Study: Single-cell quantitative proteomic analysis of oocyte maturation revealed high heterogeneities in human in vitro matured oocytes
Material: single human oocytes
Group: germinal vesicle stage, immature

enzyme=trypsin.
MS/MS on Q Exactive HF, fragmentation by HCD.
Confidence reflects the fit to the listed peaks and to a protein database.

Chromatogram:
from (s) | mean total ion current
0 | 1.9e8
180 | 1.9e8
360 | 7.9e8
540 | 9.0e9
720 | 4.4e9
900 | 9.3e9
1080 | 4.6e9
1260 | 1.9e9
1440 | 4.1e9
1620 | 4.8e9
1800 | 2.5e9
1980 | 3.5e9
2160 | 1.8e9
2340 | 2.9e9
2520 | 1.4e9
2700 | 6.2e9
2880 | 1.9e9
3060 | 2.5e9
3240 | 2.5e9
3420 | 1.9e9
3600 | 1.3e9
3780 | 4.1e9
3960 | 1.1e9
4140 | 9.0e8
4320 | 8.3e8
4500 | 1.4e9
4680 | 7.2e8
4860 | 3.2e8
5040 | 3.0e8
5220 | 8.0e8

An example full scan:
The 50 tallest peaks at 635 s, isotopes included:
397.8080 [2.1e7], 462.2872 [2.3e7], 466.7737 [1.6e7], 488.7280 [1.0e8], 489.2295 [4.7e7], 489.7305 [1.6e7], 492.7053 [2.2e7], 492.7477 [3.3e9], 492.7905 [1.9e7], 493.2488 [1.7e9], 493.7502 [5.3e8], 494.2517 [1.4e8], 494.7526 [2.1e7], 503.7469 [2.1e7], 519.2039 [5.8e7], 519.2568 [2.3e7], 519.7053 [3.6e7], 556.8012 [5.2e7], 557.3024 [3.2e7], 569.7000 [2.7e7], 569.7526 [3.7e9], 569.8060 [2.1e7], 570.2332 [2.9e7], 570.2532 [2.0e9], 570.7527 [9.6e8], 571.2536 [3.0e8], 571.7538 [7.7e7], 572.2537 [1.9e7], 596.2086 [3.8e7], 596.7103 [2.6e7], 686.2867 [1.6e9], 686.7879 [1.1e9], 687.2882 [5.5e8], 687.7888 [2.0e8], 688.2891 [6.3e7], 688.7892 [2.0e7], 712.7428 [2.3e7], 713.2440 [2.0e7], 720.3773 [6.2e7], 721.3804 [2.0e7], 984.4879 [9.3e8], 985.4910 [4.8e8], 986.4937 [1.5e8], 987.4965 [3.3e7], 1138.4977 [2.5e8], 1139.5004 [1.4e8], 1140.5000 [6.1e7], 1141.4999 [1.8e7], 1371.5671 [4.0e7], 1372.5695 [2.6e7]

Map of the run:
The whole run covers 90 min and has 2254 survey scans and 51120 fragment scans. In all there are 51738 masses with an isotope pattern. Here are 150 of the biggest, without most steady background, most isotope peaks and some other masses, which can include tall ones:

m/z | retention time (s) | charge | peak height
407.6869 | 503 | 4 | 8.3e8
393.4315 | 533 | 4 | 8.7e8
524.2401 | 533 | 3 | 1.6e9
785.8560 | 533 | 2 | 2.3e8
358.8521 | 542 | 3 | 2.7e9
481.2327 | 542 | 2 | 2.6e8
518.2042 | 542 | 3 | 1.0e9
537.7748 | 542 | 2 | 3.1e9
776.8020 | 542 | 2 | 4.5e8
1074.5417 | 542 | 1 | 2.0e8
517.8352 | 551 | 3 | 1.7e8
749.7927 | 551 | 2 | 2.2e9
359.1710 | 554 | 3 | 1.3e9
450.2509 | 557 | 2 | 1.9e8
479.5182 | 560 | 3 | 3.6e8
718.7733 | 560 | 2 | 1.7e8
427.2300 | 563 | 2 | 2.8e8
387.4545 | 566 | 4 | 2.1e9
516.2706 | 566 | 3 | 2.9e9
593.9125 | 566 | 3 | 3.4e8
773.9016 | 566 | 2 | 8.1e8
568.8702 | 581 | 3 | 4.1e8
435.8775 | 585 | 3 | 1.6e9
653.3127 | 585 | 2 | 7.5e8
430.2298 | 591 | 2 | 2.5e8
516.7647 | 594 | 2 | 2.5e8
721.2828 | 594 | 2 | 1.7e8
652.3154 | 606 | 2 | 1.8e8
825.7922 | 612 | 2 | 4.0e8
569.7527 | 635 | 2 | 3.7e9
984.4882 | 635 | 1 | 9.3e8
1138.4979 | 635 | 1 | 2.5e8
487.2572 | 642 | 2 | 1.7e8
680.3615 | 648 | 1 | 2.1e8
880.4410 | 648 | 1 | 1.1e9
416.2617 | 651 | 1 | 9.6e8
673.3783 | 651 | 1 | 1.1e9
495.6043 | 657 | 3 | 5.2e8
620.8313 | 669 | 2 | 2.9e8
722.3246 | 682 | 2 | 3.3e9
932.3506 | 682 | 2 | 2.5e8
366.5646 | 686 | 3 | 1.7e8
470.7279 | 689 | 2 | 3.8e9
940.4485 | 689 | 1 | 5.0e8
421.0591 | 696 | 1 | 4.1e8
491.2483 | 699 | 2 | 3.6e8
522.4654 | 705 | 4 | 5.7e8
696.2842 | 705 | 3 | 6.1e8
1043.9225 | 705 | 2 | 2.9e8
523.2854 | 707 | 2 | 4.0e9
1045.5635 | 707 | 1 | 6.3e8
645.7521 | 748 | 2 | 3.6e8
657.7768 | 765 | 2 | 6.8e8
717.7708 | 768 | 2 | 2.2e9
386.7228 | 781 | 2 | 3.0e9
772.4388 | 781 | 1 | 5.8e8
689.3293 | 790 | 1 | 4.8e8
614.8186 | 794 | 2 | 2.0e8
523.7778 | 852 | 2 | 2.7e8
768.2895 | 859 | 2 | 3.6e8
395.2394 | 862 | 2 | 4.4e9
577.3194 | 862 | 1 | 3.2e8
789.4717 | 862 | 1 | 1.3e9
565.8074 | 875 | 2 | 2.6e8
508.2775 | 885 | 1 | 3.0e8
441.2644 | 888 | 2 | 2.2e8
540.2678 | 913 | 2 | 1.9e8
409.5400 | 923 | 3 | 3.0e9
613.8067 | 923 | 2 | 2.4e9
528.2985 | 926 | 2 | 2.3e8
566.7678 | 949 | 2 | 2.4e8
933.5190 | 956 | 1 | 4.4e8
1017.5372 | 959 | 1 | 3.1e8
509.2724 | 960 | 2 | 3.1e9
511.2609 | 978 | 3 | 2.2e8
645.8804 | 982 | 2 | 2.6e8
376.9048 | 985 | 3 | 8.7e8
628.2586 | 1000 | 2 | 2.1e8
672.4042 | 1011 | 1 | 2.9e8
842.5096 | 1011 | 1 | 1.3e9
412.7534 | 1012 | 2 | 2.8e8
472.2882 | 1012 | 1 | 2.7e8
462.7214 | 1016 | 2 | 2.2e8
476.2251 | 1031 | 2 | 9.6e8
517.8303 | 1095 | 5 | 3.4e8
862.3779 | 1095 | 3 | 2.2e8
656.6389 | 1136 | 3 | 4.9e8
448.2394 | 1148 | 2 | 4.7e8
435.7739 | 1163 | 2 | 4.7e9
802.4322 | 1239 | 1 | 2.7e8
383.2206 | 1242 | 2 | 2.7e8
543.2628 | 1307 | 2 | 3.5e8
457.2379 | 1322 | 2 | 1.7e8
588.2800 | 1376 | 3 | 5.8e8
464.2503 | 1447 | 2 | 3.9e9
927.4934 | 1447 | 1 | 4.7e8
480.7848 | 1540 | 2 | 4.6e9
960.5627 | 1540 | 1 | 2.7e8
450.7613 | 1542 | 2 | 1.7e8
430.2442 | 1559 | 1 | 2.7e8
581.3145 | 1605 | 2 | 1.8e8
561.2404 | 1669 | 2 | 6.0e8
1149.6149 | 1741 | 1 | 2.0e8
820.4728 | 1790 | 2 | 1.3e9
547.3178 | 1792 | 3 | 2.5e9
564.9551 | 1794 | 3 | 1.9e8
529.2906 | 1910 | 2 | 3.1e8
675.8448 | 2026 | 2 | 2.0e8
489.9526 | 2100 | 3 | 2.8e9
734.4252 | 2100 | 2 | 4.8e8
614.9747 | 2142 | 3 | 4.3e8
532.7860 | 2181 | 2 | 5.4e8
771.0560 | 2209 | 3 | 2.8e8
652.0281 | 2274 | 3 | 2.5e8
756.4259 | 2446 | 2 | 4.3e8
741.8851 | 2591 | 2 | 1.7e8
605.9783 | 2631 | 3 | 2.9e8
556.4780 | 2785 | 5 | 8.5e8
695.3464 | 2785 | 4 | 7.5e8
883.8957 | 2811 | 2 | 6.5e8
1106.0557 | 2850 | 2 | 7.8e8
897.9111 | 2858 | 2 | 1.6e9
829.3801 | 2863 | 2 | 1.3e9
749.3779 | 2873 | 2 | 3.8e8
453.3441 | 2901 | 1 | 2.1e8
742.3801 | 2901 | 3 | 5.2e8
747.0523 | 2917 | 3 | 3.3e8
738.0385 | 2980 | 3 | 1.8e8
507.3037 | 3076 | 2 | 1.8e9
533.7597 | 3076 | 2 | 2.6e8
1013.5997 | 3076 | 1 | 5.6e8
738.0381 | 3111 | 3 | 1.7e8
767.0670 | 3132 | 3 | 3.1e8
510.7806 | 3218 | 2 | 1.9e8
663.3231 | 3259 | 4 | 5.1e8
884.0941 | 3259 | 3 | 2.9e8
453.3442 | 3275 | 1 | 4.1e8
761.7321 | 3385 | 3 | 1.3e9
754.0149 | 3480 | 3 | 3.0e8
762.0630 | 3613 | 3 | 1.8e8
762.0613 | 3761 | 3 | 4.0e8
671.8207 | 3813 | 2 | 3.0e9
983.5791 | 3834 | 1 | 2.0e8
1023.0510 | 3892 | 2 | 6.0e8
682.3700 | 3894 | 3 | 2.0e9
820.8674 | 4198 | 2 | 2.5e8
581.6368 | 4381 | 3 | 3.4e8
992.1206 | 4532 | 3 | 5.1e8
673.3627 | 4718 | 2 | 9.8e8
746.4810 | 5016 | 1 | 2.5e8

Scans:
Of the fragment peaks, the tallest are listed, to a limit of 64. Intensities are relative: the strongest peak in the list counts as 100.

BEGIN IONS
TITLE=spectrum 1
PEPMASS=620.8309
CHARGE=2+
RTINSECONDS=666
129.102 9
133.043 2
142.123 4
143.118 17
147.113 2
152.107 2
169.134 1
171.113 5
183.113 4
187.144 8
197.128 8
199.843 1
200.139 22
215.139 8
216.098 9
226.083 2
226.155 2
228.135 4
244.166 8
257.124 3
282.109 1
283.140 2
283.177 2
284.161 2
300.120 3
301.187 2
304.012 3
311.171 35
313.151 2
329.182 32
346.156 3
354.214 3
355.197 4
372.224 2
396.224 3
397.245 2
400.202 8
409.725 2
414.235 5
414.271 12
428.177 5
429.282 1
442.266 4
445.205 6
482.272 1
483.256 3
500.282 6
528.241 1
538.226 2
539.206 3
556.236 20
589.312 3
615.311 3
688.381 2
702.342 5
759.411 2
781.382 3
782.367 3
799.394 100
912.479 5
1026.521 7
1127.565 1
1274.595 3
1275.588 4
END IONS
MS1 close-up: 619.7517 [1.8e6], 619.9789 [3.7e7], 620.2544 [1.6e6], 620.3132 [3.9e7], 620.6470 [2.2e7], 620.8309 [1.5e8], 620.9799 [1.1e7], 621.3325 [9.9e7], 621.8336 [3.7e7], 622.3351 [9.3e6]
Peak annotations:
147.11: y1 +K
244.17: y2 +P
372.22: y3 +Q
500.28: y4 +Q
615.31: y5 +D
702.34: y6 +S
799.39: y7 +P
400.20: y7(2+)
912.48: y8 +I
1026.52: y9 +N
1127.57: y10 +T
215.14: b2 +LT
329.18: b3 +N
442.27: b4 +I
129.10: y1-H2O
226.16: y2-H2O
354.21: y3-H2O
355.20: y3-NH3
482.27: y4-H2O
483.26: y4-NH3
781.38: y7-H2O
782.37: y7-NH3
197.13: b2-H2O
311.17: b3-H2O
187.14: a2
301.19: a3
414.27: a4
200.14: int NI-CO
216.10: int TN
228.14: int NI
257.12: int QQ
282.11: int PSD-H2O
300.12: int PSD
428.18: int PSDQ
556.24: int PSDQQ
Match: LTNIPSDQQPK
Reliability: confident, 99%
From: Inactive protein-arginine deiminase type-6 (PADI6, Q6TGC4)

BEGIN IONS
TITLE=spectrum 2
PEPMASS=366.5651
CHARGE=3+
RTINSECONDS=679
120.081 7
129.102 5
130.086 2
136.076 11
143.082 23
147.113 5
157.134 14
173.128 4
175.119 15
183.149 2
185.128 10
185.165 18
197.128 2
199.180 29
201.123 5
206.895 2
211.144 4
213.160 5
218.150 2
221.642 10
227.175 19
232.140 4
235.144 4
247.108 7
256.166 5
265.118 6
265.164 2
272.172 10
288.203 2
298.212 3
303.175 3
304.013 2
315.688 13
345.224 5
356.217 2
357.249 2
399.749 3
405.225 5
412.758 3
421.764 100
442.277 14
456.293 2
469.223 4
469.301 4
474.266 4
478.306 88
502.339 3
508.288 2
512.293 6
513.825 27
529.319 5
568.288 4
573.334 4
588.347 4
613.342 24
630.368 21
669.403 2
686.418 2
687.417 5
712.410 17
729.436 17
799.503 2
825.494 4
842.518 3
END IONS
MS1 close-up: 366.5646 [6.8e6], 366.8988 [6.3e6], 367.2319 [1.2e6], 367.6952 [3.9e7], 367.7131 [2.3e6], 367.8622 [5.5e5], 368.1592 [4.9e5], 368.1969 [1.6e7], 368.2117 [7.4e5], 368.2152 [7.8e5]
Peak annotations:
175.12: y1 +R
272.17: y2 +P
529.32: y4 +TR
265.16: y4(2+)
630.37: y5 +T
315.69: y5(2+)
729.44: y6 +V
842.52: y7 +L
421.76: y7(2+)
478.31: y8(2+) +L
513.83: y9(2+) +A
143.08: b2 +AA
256.17: b3 +L
512.29: y4-NH3
613.34: y5-NH3
712.41: y6-NH3
356.22: y6-H2O(2+)
825.49: y7-NH3
412.76: y7-H2O(2+)
469.30: y8-H2O(2+)
157.13: int AL-CO
173.13: int VT-CO
185.13: int AL
185.17: int LV-CO
199.18: int LL-CO
201.12: int VT
213.16: int LV
227.18: int LL
298.21: int ALL
Match: AALLVTTRPR
Reliability: confident, 99%
From: NACHT, LRR and PYD domains-containing protein 2 (NLRP2, Q9NX02) (or a close relative)

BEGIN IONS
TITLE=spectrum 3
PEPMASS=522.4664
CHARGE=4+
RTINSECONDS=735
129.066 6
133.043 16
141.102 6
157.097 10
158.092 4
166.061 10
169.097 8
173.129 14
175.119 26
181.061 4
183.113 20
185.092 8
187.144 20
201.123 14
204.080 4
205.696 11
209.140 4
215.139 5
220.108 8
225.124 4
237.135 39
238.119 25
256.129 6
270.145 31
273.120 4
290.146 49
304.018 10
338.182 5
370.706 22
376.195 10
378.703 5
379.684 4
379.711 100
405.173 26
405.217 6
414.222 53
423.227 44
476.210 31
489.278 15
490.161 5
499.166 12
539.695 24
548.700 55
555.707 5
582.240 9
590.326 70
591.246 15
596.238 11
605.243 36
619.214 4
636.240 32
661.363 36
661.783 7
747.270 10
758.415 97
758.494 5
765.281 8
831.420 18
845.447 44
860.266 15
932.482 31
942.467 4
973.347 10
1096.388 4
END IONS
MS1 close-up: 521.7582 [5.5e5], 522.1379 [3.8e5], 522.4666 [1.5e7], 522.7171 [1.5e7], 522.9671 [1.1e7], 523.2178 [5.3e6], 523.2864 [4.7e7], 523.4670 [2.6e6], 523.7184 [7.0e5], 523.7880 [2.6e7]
Peak annotations:
175.12: y1 +R
290.15: y2 +D
405.17: y3 +D
476.21: y4 +A
636.24: y5 +C[+57.0215]
765.28: y6 +E
237.14: b2 +VH
338.18: b3 +T
1096.39: b9
548.70: b9(2+)
605.24: b10(2+) +L
661.78: b11(2+) +L
158.09: y1-NH3
273.12: y2-NH3
619.21: y5-NH3
747.27: y6-H2O
539.70: b9-H2O(2+)
596.24: b10-H2O(2+)
209.14: a2
133.04: immonium C(cam)
Match: VHTEC[+57.0215]C[+57.0215]HGDLLEC[+57.0215]ADDR
Reliability: confident, 99%
From: Albumin (ALB, P02768)
Likely also present: LSSPATLNSR [z=2] - b2 201.12, y3 376.20, y4 489.28, y5 590.33, y6 661.36, y7 758.42, y8 845.45, y9 932.48

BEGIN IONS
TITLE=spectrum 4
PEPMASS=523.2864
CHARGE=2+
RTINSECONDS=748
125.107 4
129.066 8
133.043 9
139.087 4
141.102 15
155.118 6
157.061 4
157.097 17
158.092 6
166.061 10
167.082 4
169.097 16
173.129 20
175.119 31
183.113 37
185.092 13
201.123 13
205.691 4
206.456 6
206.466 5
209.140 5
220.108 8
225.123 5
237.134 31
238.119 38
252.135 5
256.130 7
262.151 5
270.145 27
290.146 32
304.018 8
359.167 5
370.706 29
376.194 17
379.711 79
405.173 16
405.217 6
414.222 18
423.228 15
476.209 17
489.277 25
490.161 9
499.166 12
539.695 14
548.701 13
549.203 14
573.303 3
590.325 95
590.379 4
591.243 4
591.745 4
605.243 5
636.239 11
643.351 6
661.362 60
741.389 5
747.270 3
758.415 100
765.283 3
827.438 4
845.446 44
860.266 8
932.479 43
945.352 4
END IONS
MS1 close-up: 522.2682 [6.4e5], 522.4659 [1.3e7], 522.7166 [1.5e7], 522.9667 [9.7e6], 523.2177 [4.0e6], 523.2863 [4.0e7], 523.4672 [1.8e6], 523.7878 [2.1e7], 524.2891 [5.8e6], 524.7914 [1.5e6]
Peak annotations:
175.12: y1 +R
262.15: y2 +S
376.19: y3 +N
489.28: y4 +L
590.33: y5 +T
661.36: y6 +A
758.42: y7 +P
379.71: y7(2+)
845.45: y8 +S
423.23: y8(2+)
932.48: y9 +S
201.12: b2 +LS
158.09: y1-NH3
359.17: y3-NH3
573.30: y5-NH3
643.35: y6-H2O
741.39: y7-NH3
370.71: y7-H2O(2+)
827.44: y8-H2O
414.22: y8-H2O(2+)
183.11: b2-H2O
270.15: b3-H2O
173.13: a2
141.10: int PA-CO
157.10: int SP-CO
167.08: int SP-H2O
169.10: int PA
185.09: int SP
238.12: int SPA-H2O
256.13: int SPA
Match: LSSPATLNSR
Reliability: confident, 99%
From: Trypsin (P00761, Sus scrofa), a common contaminant
Likely also present: VHTEC[+57.0215]C[+57.0215]HGDLLEC[+57.0215]ADDR [z=4] - b2 237.13, y2 290.15, y3 405.17, y4 476.21, y5 636.24, y6 765.28

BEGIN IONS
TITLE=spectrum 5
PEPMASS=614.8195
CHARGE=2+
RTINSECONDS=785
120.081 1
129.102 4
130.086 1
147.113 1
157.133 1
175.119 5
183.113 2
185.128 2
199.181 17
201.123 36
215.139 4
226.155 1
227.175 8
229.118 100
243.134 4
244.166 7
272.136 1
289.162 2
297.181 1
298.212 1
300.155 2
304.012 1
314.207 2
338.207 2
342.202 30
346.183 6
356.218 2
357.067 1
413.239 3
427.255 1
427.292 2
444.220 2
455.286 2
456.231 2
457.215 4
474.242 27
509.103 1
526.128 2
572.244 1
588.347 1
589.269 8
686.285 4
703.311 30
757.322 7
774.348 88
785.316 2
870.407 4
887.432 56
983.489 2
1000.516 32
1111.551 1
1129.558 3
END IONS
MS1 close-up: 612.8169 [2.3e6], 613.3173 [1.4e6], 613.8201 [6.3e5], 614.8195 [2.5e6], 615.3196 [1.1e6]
Peak annotations:
175.12: y1 +R
289.16: y2 +N
346.18: y3 +G
474.24: y4 +Q
589.27: y5 +D
703.31: y6 +N
774.35: y7 +A
887.43: y8 +I
444.22: y8(2+)
1000.52: y9 +I
1129.56: y10 +E
229.12: b2 +VE
342.20: b3 +I
455.29: b4 +I
272.14: y2-NH3
456.23: y4-H2O
457.22: y4-NH3
572.24: y5-NH3
686.29: y6-NH3
757.32: y7-NH3
870.41: y8-NH3
983.49: y9-NH3
1111.55: y10-H2O
201.12: a2
314.21: a3
427.29: a4
157.13: int IA-CO
185.13: int IA
199.18: int II-CO
215.14: int EI-CO
227.18: int II
243.13: int EI
298.21: int IIA
338.21: int EII-H2O
356.22: int EII
427.26: int EIIA
Match: VEIIANDQGNR
Reliability: likely, 65%
Lower-ranked matches: VEILANDQGNR (unlikely, 30%)
The sequence fits with Ile and with Leu.
From: Endoplasmic reticulum chaperone BiP (HSPA5, P11021) (or a close relative)

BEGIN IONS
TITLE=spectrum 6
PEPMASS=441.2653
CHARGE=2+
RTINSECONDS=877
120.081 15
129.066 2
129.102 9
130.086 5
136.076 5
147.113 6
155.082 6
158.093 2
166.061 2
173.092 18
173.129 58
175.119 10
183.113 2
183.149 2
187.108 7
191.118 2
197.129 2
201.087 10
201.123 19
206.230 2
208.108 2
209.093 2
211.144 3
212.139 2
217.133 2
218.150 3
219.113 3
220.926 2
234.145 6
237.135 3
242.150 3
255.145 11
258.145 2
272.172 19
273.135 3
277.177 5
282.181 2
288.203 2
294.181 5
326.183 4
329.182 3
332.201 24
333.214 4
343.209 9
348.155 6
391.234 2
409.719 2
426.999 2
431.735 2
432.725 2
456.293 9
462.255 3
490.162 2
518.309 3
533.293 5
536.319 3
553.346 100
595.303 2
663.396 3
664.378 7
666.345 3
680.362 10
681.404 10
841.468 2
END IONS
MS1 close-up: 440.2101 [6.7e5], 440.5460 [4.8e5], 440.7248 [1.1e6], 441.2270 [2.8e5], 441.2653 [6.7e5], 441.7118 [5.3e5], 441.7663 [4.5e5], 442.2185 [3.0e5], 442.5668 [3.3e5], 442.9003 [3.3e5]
Peak annotations:
175.12: y1 +R
272.17: y2 +P
343.21: y3 +A
456.29: y4 +L
553.35: y5 +P
277.18: y5(2+)
681.40: y6 +Q
201.12: b2 +SL
329.18: b3 +Q
158.09: y1-NH3
255.15: y2-NH3
326.18: y3-NH3
536.32: y5-NH3
664.38: y6-NH3
183.11: b2-H2O
173.13: a2
183.15: int PL-CO
211.14: int PL
242.15: int LQ
282.18: int PLA
Match: SLQPLAPR
Reliability: confident, 99%
From: Major vault protein (MVP, Q14764)

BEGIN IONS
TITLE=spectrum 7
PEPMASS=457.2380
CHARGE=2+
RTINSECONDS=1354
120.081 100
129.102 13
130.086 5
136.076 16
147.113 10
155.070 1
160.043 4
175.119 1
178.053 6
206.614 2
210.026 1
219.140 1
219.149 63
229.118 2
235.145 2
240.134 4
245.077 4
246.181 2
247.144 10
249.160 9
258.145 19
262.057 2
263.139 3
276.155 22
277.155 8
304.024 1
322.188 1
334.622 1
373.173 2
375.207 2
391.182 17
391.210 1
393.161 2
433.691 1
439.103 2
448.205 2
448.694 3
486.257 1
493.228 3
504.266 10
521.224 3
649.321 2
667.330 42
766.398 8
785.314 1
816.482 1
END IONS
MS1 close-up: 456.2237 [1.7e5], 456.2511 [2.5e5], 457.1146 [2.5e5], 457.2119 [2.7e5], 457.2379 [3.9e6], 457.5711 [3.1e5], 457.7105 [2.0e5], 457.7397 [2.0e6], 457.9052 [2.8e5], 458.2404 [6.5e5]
Peak annotations:
147.11: y1 +K
276.16: y2 +E
391.18: y3 +D
504.27: y4 +L
667.33: y5 +Y
766.40: y6 +V
247.14: b2 +FV
129.10: y1-H2O
130.09: y1-NH3
258.15: y2-H2O
373.17: y3-H2O
486.26: y4-H2O
649.32: y5-H2O
219.15: a2
229.12: int LD
235.15: int VY-CO
245.08: int DE
249.16: int YL-CO
263.14: int VY
277.16: int YL
521.22: int YLDE
120.08: immonium F
136.08: immonium Y
Match: FVYLDEK
Reliability: confident, 99%
From: T-cell leukemia/lymphoma protein 1A (TCL1A, P56279)

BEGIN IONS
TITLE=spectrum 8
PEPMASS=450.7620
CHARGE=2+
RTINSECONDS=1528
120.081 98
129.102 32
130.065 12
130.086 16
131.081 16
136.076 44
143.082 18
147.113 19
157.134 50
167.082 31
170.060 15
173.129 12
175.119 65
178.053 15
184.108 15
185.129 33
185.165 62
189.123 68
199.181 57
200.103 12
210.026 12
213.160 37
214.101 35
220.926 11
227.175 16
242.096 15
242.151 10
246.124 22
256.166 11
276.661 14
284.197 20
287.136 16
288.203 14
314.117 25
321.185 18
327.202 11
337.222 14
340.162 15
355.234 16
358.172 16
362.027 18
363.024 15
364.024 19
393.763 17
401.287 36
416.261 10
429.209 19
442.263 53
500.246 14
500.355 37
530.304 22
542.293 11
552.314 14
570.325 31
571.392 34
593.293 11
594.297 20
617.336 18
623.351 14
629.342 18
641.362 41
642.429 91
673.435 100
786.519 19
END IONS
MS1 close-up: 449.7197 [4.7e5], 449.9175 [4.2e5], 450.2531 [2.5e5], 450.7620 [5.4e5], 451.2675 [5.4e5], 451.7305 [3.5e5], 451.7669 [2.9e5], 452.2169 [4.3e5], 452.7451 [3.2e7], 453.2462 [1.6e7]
Peak annotations:
175.12: y1 +R
288.20: y2 +I
284.20: b3 +IGL
355.23: b4 +A
337.22: b4-H2O
Match: IGLAEEIR
Reliability: likely, 70%
Lower-ranked matches: LEQELLR (unlikely, 15%)
Different peptides fit this precursor.
From: Acetyl-CoA carboxylase 1 (ACACA, Q13085), if the peptide is right

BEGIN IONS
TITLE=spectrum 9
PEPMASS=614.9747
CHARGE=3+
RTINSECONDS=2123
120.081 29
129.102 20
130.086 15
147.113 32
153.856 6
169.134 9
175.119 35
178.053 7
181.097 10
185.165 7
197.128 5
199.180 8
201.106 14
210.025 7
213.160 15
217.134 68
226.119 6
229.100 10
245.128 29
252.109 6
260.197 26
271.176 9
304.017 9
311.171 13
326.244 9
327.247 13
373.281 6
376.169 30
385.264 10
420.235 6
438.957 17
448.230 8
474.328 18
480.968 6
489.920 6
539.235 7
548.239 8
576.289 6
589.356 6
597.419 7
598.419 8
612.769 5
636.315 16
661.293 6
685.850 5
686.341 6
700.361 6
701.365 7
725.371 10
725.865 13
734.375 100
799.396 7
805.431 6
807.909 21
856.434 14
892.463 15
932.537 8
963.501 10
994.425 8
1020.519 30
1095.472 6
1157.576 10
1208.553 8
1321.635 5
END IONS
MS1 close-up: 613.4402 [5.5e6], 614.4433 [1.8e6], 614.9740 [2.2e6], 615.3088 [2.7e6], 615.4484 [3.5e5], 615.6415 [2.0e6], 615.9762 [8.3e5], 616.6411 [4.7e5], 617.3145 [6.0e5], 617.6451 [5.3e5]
Peak annotations:
147.11: y1 +K
260.20: y2 +L
373.28: y3 +L
474.33: y4 +T
589.36: y5 +D
805.43: y7 +SE
892.46: y8 +S
963.50: y9 +A
1020.52: y10 +G
1157.58: y11 +H
636.32: y12(2+) +N
685.85: y13(2+) +V
734.38: y14(2+) +P
489.92: y14(3+)
807.91: y15(2+) +F
856.43: y16(2+) +P
229.10: b2 +MP
376.17: b3 +F
129.10: y1-H2O
130.09: y1-NH3
701.37: y6-NH3
725.37: y14-H2O(2+)
725.87: y14-NH3(2+)
799.40: y15-NH3(2+)
201.11: a2
169.13: int PV-CO
197.13: int PV
217.13: int PF-CO
245.13: int PF
252.11: int NH
311.17: int PVN
448.23: int PVNH
576.29: int PVNHGA
120.08: immonium F
Match: MPFPVNHGASSEDTLLK
Reliability: confident, 99%
From: Ubiquitin carboxyl-terminal hydrolase isozyme L1 (UCHL1, P09936)

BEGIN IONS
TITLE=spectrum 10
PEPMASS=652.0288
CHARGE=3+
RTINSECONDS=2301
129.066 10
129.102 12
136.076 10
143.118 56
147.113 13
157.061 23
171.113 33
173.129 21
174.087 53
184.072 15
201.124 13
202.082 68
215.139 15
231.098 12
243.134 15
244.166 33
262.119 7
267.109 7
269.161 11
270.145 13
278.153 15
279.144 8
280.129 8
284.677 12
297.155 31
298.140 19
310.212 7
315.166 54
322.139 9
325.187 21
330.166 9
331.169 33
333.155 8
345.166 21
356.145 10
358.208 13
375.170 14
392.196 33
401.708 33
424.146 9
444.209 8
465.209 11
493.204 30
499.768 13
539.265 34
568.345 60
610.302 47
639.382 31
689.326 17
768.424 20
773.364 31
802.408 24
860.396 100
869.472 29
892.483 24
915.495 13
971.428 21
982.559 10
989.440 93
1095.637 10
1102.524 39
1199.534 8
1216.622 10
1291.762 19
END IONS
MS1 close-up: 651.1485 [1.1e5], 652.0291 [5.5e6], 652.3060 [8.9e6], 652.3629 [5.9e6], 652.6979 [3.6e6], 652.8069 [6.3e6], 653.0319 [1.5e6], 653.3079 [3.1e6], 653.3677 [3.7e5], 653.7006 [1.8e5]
Peak annotations:
147.11: y1 +K
244.17: y2 +P
358.21: y3 +N
568.35: y5 +PL
284.68: y5(2+)
639.38: y6 +A
768.42: y7 +E
869.47: y8 +T
982.56: y9 +L
1095.64: y10 +L
1291.76: y12 +PV
892.48: y16(2+)
171.11: b2 +VA
129.10: y1-H2O
143.12: a2
280.13: int APE-H2O
298.14: int APE
310.21: int PVL
325.19: int PLN
356.15: int PEE
493.20: int PEEH
689.33: int PEEHPV
Match: VAPEEHPVLLTEAPLNPK
Reliability: confident, 98%
From: Actin, cytoplasmic 2 (ACTG1, P63261) (or a close relative)
Likely also present: NSLESYAFNMK [z=2] - b2 202.08, y2 278.15, b3 315.17, y3 392.20, b4 444.21, y4 539.27, y5 610.30, y6 773.36, y7 860.40, y8 989.44, y9 1102.52

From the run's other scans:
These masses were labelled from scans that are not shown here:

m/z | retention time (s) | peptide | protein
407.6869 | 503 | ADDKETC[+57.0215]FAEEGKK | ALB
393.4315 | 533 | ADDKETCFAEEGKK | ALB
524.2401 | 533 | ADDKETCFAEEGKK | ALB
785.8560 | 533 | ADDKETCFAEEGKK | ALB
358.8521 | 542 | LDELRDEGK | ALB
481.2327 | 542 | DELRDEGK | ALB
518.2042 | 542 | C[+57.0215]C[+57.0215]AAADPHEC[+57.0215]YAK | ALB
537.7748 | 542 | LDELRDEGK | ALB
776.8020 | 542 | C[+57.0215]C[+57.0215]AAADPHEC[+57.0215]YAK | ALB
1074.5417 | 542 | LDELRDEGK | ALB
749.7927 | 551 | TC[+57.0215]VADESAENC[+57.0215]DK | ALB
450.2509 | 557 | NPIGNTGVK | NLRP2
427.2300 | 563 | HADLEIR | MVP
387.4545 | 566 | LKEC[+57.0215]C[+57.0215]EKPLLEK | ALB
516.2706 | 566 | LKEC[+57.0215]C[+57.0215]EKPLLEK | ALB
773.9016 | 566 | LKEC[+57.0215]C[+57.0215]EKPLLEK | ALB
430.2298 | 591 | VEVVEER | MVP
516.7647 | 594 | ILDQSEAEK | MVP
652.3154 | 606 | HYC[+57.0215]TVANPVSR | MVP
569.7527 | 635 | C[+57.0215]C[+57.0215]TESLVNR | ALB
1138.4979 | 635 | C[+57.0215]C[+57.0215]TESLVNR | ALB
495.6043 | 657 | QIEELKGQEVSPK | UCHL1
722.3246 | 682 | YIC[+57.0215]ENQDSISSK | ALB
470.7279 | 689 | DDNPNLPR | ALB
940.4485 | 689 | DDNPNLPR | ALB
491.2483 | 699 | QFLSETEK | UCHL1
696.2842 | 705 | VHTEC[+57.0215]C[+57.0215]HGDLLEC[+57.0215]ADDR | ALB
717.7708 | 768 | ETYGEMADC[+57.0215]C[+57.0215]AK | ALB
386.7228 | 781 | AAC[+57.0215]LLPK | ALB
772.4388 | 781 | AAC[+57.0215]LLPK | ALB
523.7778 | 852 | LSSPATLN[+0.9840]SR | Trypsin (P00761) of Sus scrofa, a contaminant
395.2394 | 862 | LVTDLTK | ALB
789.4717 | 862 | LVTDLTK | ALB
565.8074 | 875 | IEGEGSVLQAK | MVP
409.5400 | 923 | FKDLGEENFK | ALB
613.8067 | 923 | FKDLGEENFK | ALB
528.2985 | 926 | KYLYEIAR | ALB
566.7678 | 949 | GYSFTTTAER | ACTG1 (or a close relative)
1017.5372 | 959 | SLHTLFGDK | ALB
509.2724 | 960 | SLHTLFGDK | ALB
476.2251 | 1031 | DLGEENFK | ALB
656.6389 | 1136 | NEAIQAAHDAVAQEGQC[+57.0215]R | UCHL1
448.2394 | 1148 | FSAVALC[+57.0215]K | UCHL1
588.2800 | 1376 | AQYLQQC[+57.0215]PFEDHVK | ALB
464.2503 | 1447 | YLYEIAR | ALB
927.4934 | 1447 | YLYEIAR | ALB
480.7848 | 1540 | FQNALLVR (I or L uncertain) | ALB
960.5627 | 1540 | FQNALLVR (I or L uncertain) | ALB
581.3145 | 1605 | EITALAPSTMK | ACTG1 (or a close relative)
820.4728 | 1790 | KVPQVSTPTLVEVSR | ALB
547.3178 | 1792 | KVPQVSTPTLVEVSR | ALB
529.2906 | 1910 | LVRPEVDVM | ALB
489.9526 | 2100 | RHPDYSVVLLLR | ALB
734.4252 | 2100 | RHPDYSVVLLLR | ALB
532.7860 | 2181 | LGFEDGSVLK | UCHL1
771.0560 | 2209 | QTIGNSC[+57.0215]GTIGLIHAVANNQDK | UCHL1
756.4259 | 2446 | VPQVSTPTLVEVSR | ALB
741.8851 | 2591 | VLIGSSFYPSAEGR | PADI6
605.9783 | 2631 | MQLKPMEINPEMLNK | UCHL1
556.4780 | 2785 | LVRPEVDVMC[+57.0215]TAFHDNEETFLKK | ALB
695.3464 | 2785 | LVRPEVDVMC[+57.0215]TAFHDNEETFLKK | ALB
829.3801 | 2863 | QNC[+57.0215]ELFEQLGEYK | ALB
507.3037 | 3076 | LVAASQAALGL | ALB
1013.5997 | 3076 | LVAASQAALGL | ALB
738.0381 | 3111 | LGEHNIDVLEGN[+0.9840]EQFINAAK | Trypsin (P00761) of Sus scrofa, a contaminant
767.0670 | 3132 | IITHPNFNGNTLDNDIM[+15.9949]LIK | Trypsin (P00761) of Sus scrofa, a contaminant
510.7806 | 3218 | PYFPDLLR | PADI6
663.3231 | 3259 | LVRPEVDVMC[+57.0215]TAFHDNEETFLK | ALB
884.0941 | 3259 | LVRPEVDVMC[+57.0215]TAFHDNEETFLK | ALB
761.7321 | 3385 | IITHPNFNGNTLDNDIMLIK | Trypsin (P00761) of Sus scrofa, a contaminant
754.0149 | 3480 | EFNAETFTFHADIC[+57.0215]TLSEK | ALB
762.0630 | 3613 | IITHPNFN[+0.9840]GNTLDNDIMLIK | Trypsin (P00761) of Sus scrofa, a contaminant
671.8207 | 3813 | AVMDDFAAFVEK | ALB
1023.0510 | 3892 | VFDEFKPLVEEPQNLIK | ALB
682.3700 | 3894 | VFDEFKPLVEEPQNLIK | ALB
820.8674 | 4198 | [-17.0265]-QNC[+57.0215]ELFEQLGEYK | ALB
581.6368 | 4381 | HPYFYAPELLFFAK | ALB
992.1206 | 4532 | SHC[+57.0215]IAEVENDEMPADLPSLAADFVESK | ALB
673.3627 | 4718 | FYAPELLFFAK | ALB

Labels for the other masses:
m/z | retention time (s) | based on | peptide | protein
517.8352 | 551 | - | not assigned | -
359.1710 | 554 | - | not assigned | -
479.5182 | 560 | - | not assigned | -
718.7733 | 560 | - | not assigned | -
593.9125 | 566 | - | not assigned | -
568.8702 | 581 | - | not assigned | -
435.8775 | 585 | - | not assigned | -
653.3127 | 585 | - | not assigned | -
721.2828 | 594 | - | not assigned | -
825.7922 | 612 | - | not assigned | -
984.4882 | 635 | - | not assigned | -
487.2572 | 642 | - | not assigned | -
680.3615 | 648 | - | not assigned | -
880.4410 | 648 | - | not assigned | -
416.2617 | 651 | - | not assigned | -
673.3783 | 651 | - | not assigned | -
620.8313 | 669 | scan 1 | LTNIPSDQQPK | PADI6
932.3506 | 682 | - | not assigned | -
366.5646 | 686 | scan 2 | AALLVTTRPR | NLRP2 (or a close relative)
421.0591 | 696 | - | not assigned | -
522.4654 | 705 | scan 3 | VHTEC[+57.0215]C[+57.0215]HGDLLEC[+57.0215]ADDR | ALB
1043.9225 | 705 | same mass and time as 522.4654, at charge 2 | VHTEC[+57.0215]C[+57.0215]HGDLLEC[+57.0215]ADDR | ALB
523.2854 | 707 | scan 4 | LSSPATLNSR | Trypsin (P00761) of Sus scrofa, a contaminant
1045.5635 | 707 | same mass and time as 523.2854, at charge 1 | LSSPATLNSR | Trypsin (P00761) of Sus scrofa, a contaminant
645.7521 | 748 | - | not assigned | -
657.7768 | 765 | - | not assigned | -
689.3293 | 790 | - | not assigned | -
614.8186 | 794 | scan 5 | VEIIANDQGNR (I or L uncertain) | HSPA5 (or a close relative)
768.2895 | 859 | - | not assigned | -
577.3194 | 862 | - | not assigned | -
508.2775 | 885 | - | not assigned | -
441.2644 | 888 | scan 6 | SLQPLAPR | MVP
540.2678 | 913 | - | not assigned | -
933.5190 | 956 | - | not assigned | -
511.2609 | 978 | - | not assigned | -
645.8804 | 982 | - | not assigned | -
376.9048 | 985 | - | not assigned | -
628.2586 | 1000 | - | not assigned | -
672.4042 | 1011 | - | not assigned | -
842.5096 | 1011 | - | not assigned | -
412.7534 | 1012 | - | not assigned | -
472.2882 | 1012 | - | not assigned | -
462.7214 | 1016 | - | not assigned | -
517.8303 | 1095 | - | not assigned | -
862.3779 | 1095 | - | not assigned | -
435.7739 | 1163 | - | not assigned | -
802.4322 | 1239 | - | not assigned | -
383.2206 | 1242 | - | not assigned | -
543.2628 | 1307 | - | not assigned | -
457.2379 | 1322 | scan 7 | FVYLDEK | TCL1A
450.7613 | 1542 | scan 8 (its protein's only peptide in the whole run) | IGLAEEIR (uncertain) | ACACA, if the peptide is right (rests on one peptide)
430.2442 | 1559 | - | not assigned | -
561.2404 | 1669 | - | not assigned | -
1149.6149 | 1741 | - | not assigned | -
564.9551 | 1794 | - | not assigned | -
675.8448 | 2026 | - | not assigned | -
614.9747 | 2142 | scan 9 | MPFPVNHGASSEDTLLK | UCHL1
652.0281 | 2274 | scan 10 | VAPEEHPVLLTEAPLNPK | ACTG1 (or a close relative)
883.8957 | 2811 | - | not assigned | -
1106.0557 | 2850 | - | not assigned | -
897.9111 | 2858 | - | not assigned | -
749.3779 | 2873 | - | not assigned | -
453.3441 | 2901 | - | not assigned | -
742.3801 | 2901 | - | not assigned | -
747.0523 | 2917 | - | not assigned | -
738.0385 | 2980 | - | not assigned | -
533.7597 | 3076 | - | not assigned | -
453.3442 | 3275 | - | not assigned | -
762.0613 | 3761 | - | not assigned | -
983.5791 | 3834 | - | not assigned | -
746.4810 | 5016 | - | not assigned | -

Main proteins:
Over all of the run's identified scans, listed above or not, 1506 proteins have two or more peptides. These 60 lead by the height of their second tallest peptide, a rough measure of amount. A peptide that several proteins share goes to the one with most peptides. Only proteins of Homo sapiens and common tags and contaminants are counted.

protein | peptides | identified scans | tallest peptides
Albumin (ALB, P02768) | 196 | 1608 | 5.1e9 4.6e9 4.6e9
Trypsin (P00761, Sus scrofa), a common contaminant | 44 | 278 | 6.8e9 4.0e9 2.5e9
Ubiquitin carboxyl-terminal hydrolase isozyme L1 (UCHL1, P09936) | 48 | 170 | 6.3e8 5.4e8 5.2e8
Major vault protein (MVP, Q14764) | 80 | 226 | 2.8e8 2.6e8 2.5e8
Actin, cytoplasmic 2 (ACTG1, P63261) | 37 | 126 | 4.5e8 2.5e8 2.5e8
Ubiquitin-ribosomal protein eS31 fusion protein (RPS27A, P62979) | 8 | 18 | 2.6e8 2.1e8 1.4e8
Inactive protein-arginine deiminase type-6 (PADI6, Q6TGC4) | 59 | 190 | 2.9e8 1.9e8 1.7e8
NACHT, LRR and PYD domains-containing protein 2 (NLRP2, Q9NX02) | 96 | 212 | 1.9e8 1.8e8 1.7e8
Heat shock protein HSP 90-alpha (HSP90AA1, P07900) | 60 | 166 | 1.5e8 1.5e8 1.5e8
T-cell leukemia/lymphoma protein 1A (TCL1A, P56279) | 7 | 16 | 1.7e8 1.4e8 1.1e8
Endoplasmic reticulum chaperone BiP (HSPA5, P11021) | 43 | 78 | 2.0e8 1.3e8 7.5e7
Aldo-keto reductase family 1 member B1 (AKR1B1, P15121) | 17 | 36 | 1.3e8 1.1e8 9.7e7
NACHT, LRR and PYD domains-containing protein 13 (NLRP13, Q86W25) | 64 | 122 | 1.1e8 9.1e7 8.1e7
Haptoglobin (HP, P00738) | 32 | 68 | 1.0e8 9.1e7 8.6e7
NACHT, LRR and PYD domains-containing protein 5 (NLRP5, P59047) | 73 | 182 | 8.4e7 7.3e7 7.1e7
Heat shock cognate 71 kDa protein (HSPA8, P11142) | 32 | 77 | 8.3e7 6.9e7 5.4e7
Heat shock protein beta-1 (HSPB1, P04792) | 24 | 51 | 1.0e8 6.8e7 5.9e7
Elongation factor 1-alpha 1 (EEF1A1, P68104) (or a close relative) | 24 | 46 | 9.1e7 6.8e7 5.3e7
Adenosine 5'-monophosphoramidase HINT1 (HINT1, P49773) | 16 | 25 | 7.2e7 6.6e7 1.7e7
Transducin-like enhancer protein 6 (TLE6, Q9H808) | 36 | 83 | 9.1e7 6.4e7 5.6e7
Parkinson disease protein 7 (PARK7, Q99497) | 22 | 38 | 8.2e7 6.4e7 5.5e7
Keratin, type II cytoskeletal 1 (KRT1, P04264), a common contaminant | 32 | 52 | 6.4e7 6.2e7 5.3e7
KH domain-containing protein 3 (KHDC3L, Q587J8) | 18 | 43 | 1.4e8 6.0e7 4.5e7
Endoplasmin (HSP90B1, P14625) | 48 | 85 | 8.3e7 5.9e7 4.7e7
Keratin, type I cytoskeletal 10 (KRT10, P13645), a common contaminant | 25 | 37 | 6.1e7 5.8e7 4.6e7
10 kDa heat shock protein, mitochondrial (HSPE1, P61604) | 10 | 20 | 6.5e7 5.8e7 2.7e7
NACHT, LRR and PYD domains-containing protein 11 (NLRP11, P59045) | 57 | 98 | 6.3e7 5.3e7 5.1e7
Quinone oxidoreductase (CRYZ, Q08257) | 22 | 34 | 5.5e7 5.3e7 4.5e7
Ketimine reductase mu-crystallin (CRYM, Q14894) | 18 | 29 | 5.7e7 5.3e7 3.3e7
Protein disulfide-isomerase A3 (PDIA3, P30101) | 46 | 59 | 6.2e7 5.1e7 4.6e7
60 kDa heat shock protein, mitochondrial (HSPD1, P10809) | 34 | 51 | 7.4e7 4.7e7 4.1e7
Astacin-like metalloendopeptidase (ASTL, Q6HA08) | 29 | 57 | 5.3e7 4.6e7 2.9e7
Y-box-binding protein 2 (YBX2, Q9Y2T7) | 19 | 27 | 4.8e7 4.6e7 3.3e7
NACHT, LRR and PYD domains-containing protein 7 (NLRP7, Q8WX94) | 56 | 98 | 6.4e7 4.5e7 4.4e7
Pyruvate kinase PKM (PKM, P14618) | 47 | 76 | 8.9e7 4.5e7 4.2e7
Protein disulfide-isomerase A4 (PDIA4, P13667) | 53 | 73 | 9.7e7 4.5e7 4.5e7
Glyceraldehyde-3-phosphate dehydrogenase (GAPDH, P04406) | 21 | 46 | 5.7e7 4.5e7 4.2e7
Glutathione S-transferase Mu 3 (GSTM3, P21266) | 17 | 52 | 1.1e8 4.1e7 4.1e7
NACHT, LRR and PYD domains-containing protein 9 (NLRP9, Q7RTR0) | 57 | 83 | 7.2e7 3.9e7 3.0e7
Calreticulin (CALR, P27797) | 25 | 48 | 4.8e7 3.9e7 3.3e7
Programmed cell death protein 5 (PDCD5, O14737) | 11 | 19 | 5.7e7 3.9e7 3.6e7
Glucose-6-phosphate 1-dehydrogenase (G6PD, P11413) | 44 | 68 | 5.3e7 3.7e7 3.6e7
Glycogenin-1 (GYG1, P46976) | 10 | 17 | 5.4e7 3.6e7 2.6e7
L-lactate dehydrogenase A-like 6A (LDHAL6A, Q6ZMR3) | 21 | 27 | 4.5e7 3.5e7 2.0e7
Bisphosphoglycerate mutase (BPGM, P07738) | 15 | 17 | 3.8e7 3.4e7 1.9e7
Galectin-1 (LGALS1, P09382) | 7 | 11 | 4.1e7 3.4e7 3.3e7
Dihydrolipoyllysine-residue succinyltransferase component of 2-oxoglutarate dehydrogenase complex, mitochondrial (DLST, P36957) | 17 | 28 | 3.5e7 3.3e7 2.3e7
Spermine synthase (SMS, P52788) | 16 | 29 | 4.6e7 3.1e7 2.7e7
ADP/ATP translocase 2 (SLC25A5, P05141) | 20 | 25 | 3.9e7 3.0e7 2.3e7
Fumarate hydratase, mitochondrial (FH, P07954) | 21 | 24 | 3.0e7 3.0e7 1.6e7
Oocyte-expressed protein homolog (OOEP, A6NGQ2) | 12 | 22 | 5.6e7 3.0e7 1.8e7
Ezrin (EZR, P15311) | 32 | 46 | 3.4e7 2.9e7 2.5e7
Arginase-2, mitochondrial (ARG2, P78540) | 26 | 44 | 3.0e7 2.8e7 2.1e7
Phosphoglycerate kinase 1 (PGK1, P00558) | 34 | 62 | 4.6e7 2.7e7 2.7e7
Tubulin alpha-4A chain (TUBA4A, P68366) | 24 | 41 | 2.9e7 2.7e7 2.2e7
Triosephosphate isomerase (TPI1, P60174) | 20 | 26 | 3.4e7 2.7e7 2.6e7
Tubulin beta-8 chain (TUBB8, Q3ZCM7) | 29 | 55 | 3.3e7 2.6e7 2.3e7
Superoxide dismutase [Cu-Zn] (SOD1, P00441) | 13 | 16 | 2.9e7 2.6e7 2.3e7
Adenosylhomocysteinase (AHCY, P23526) | 24 | 35 | 3.6e7 2.4e7 2.1e7
Acetyl-CoA acetyltransferase, mitochondrial (ACAT1, P24752) | 21 | 28 | 2.6e7 2.4e7 1.9e7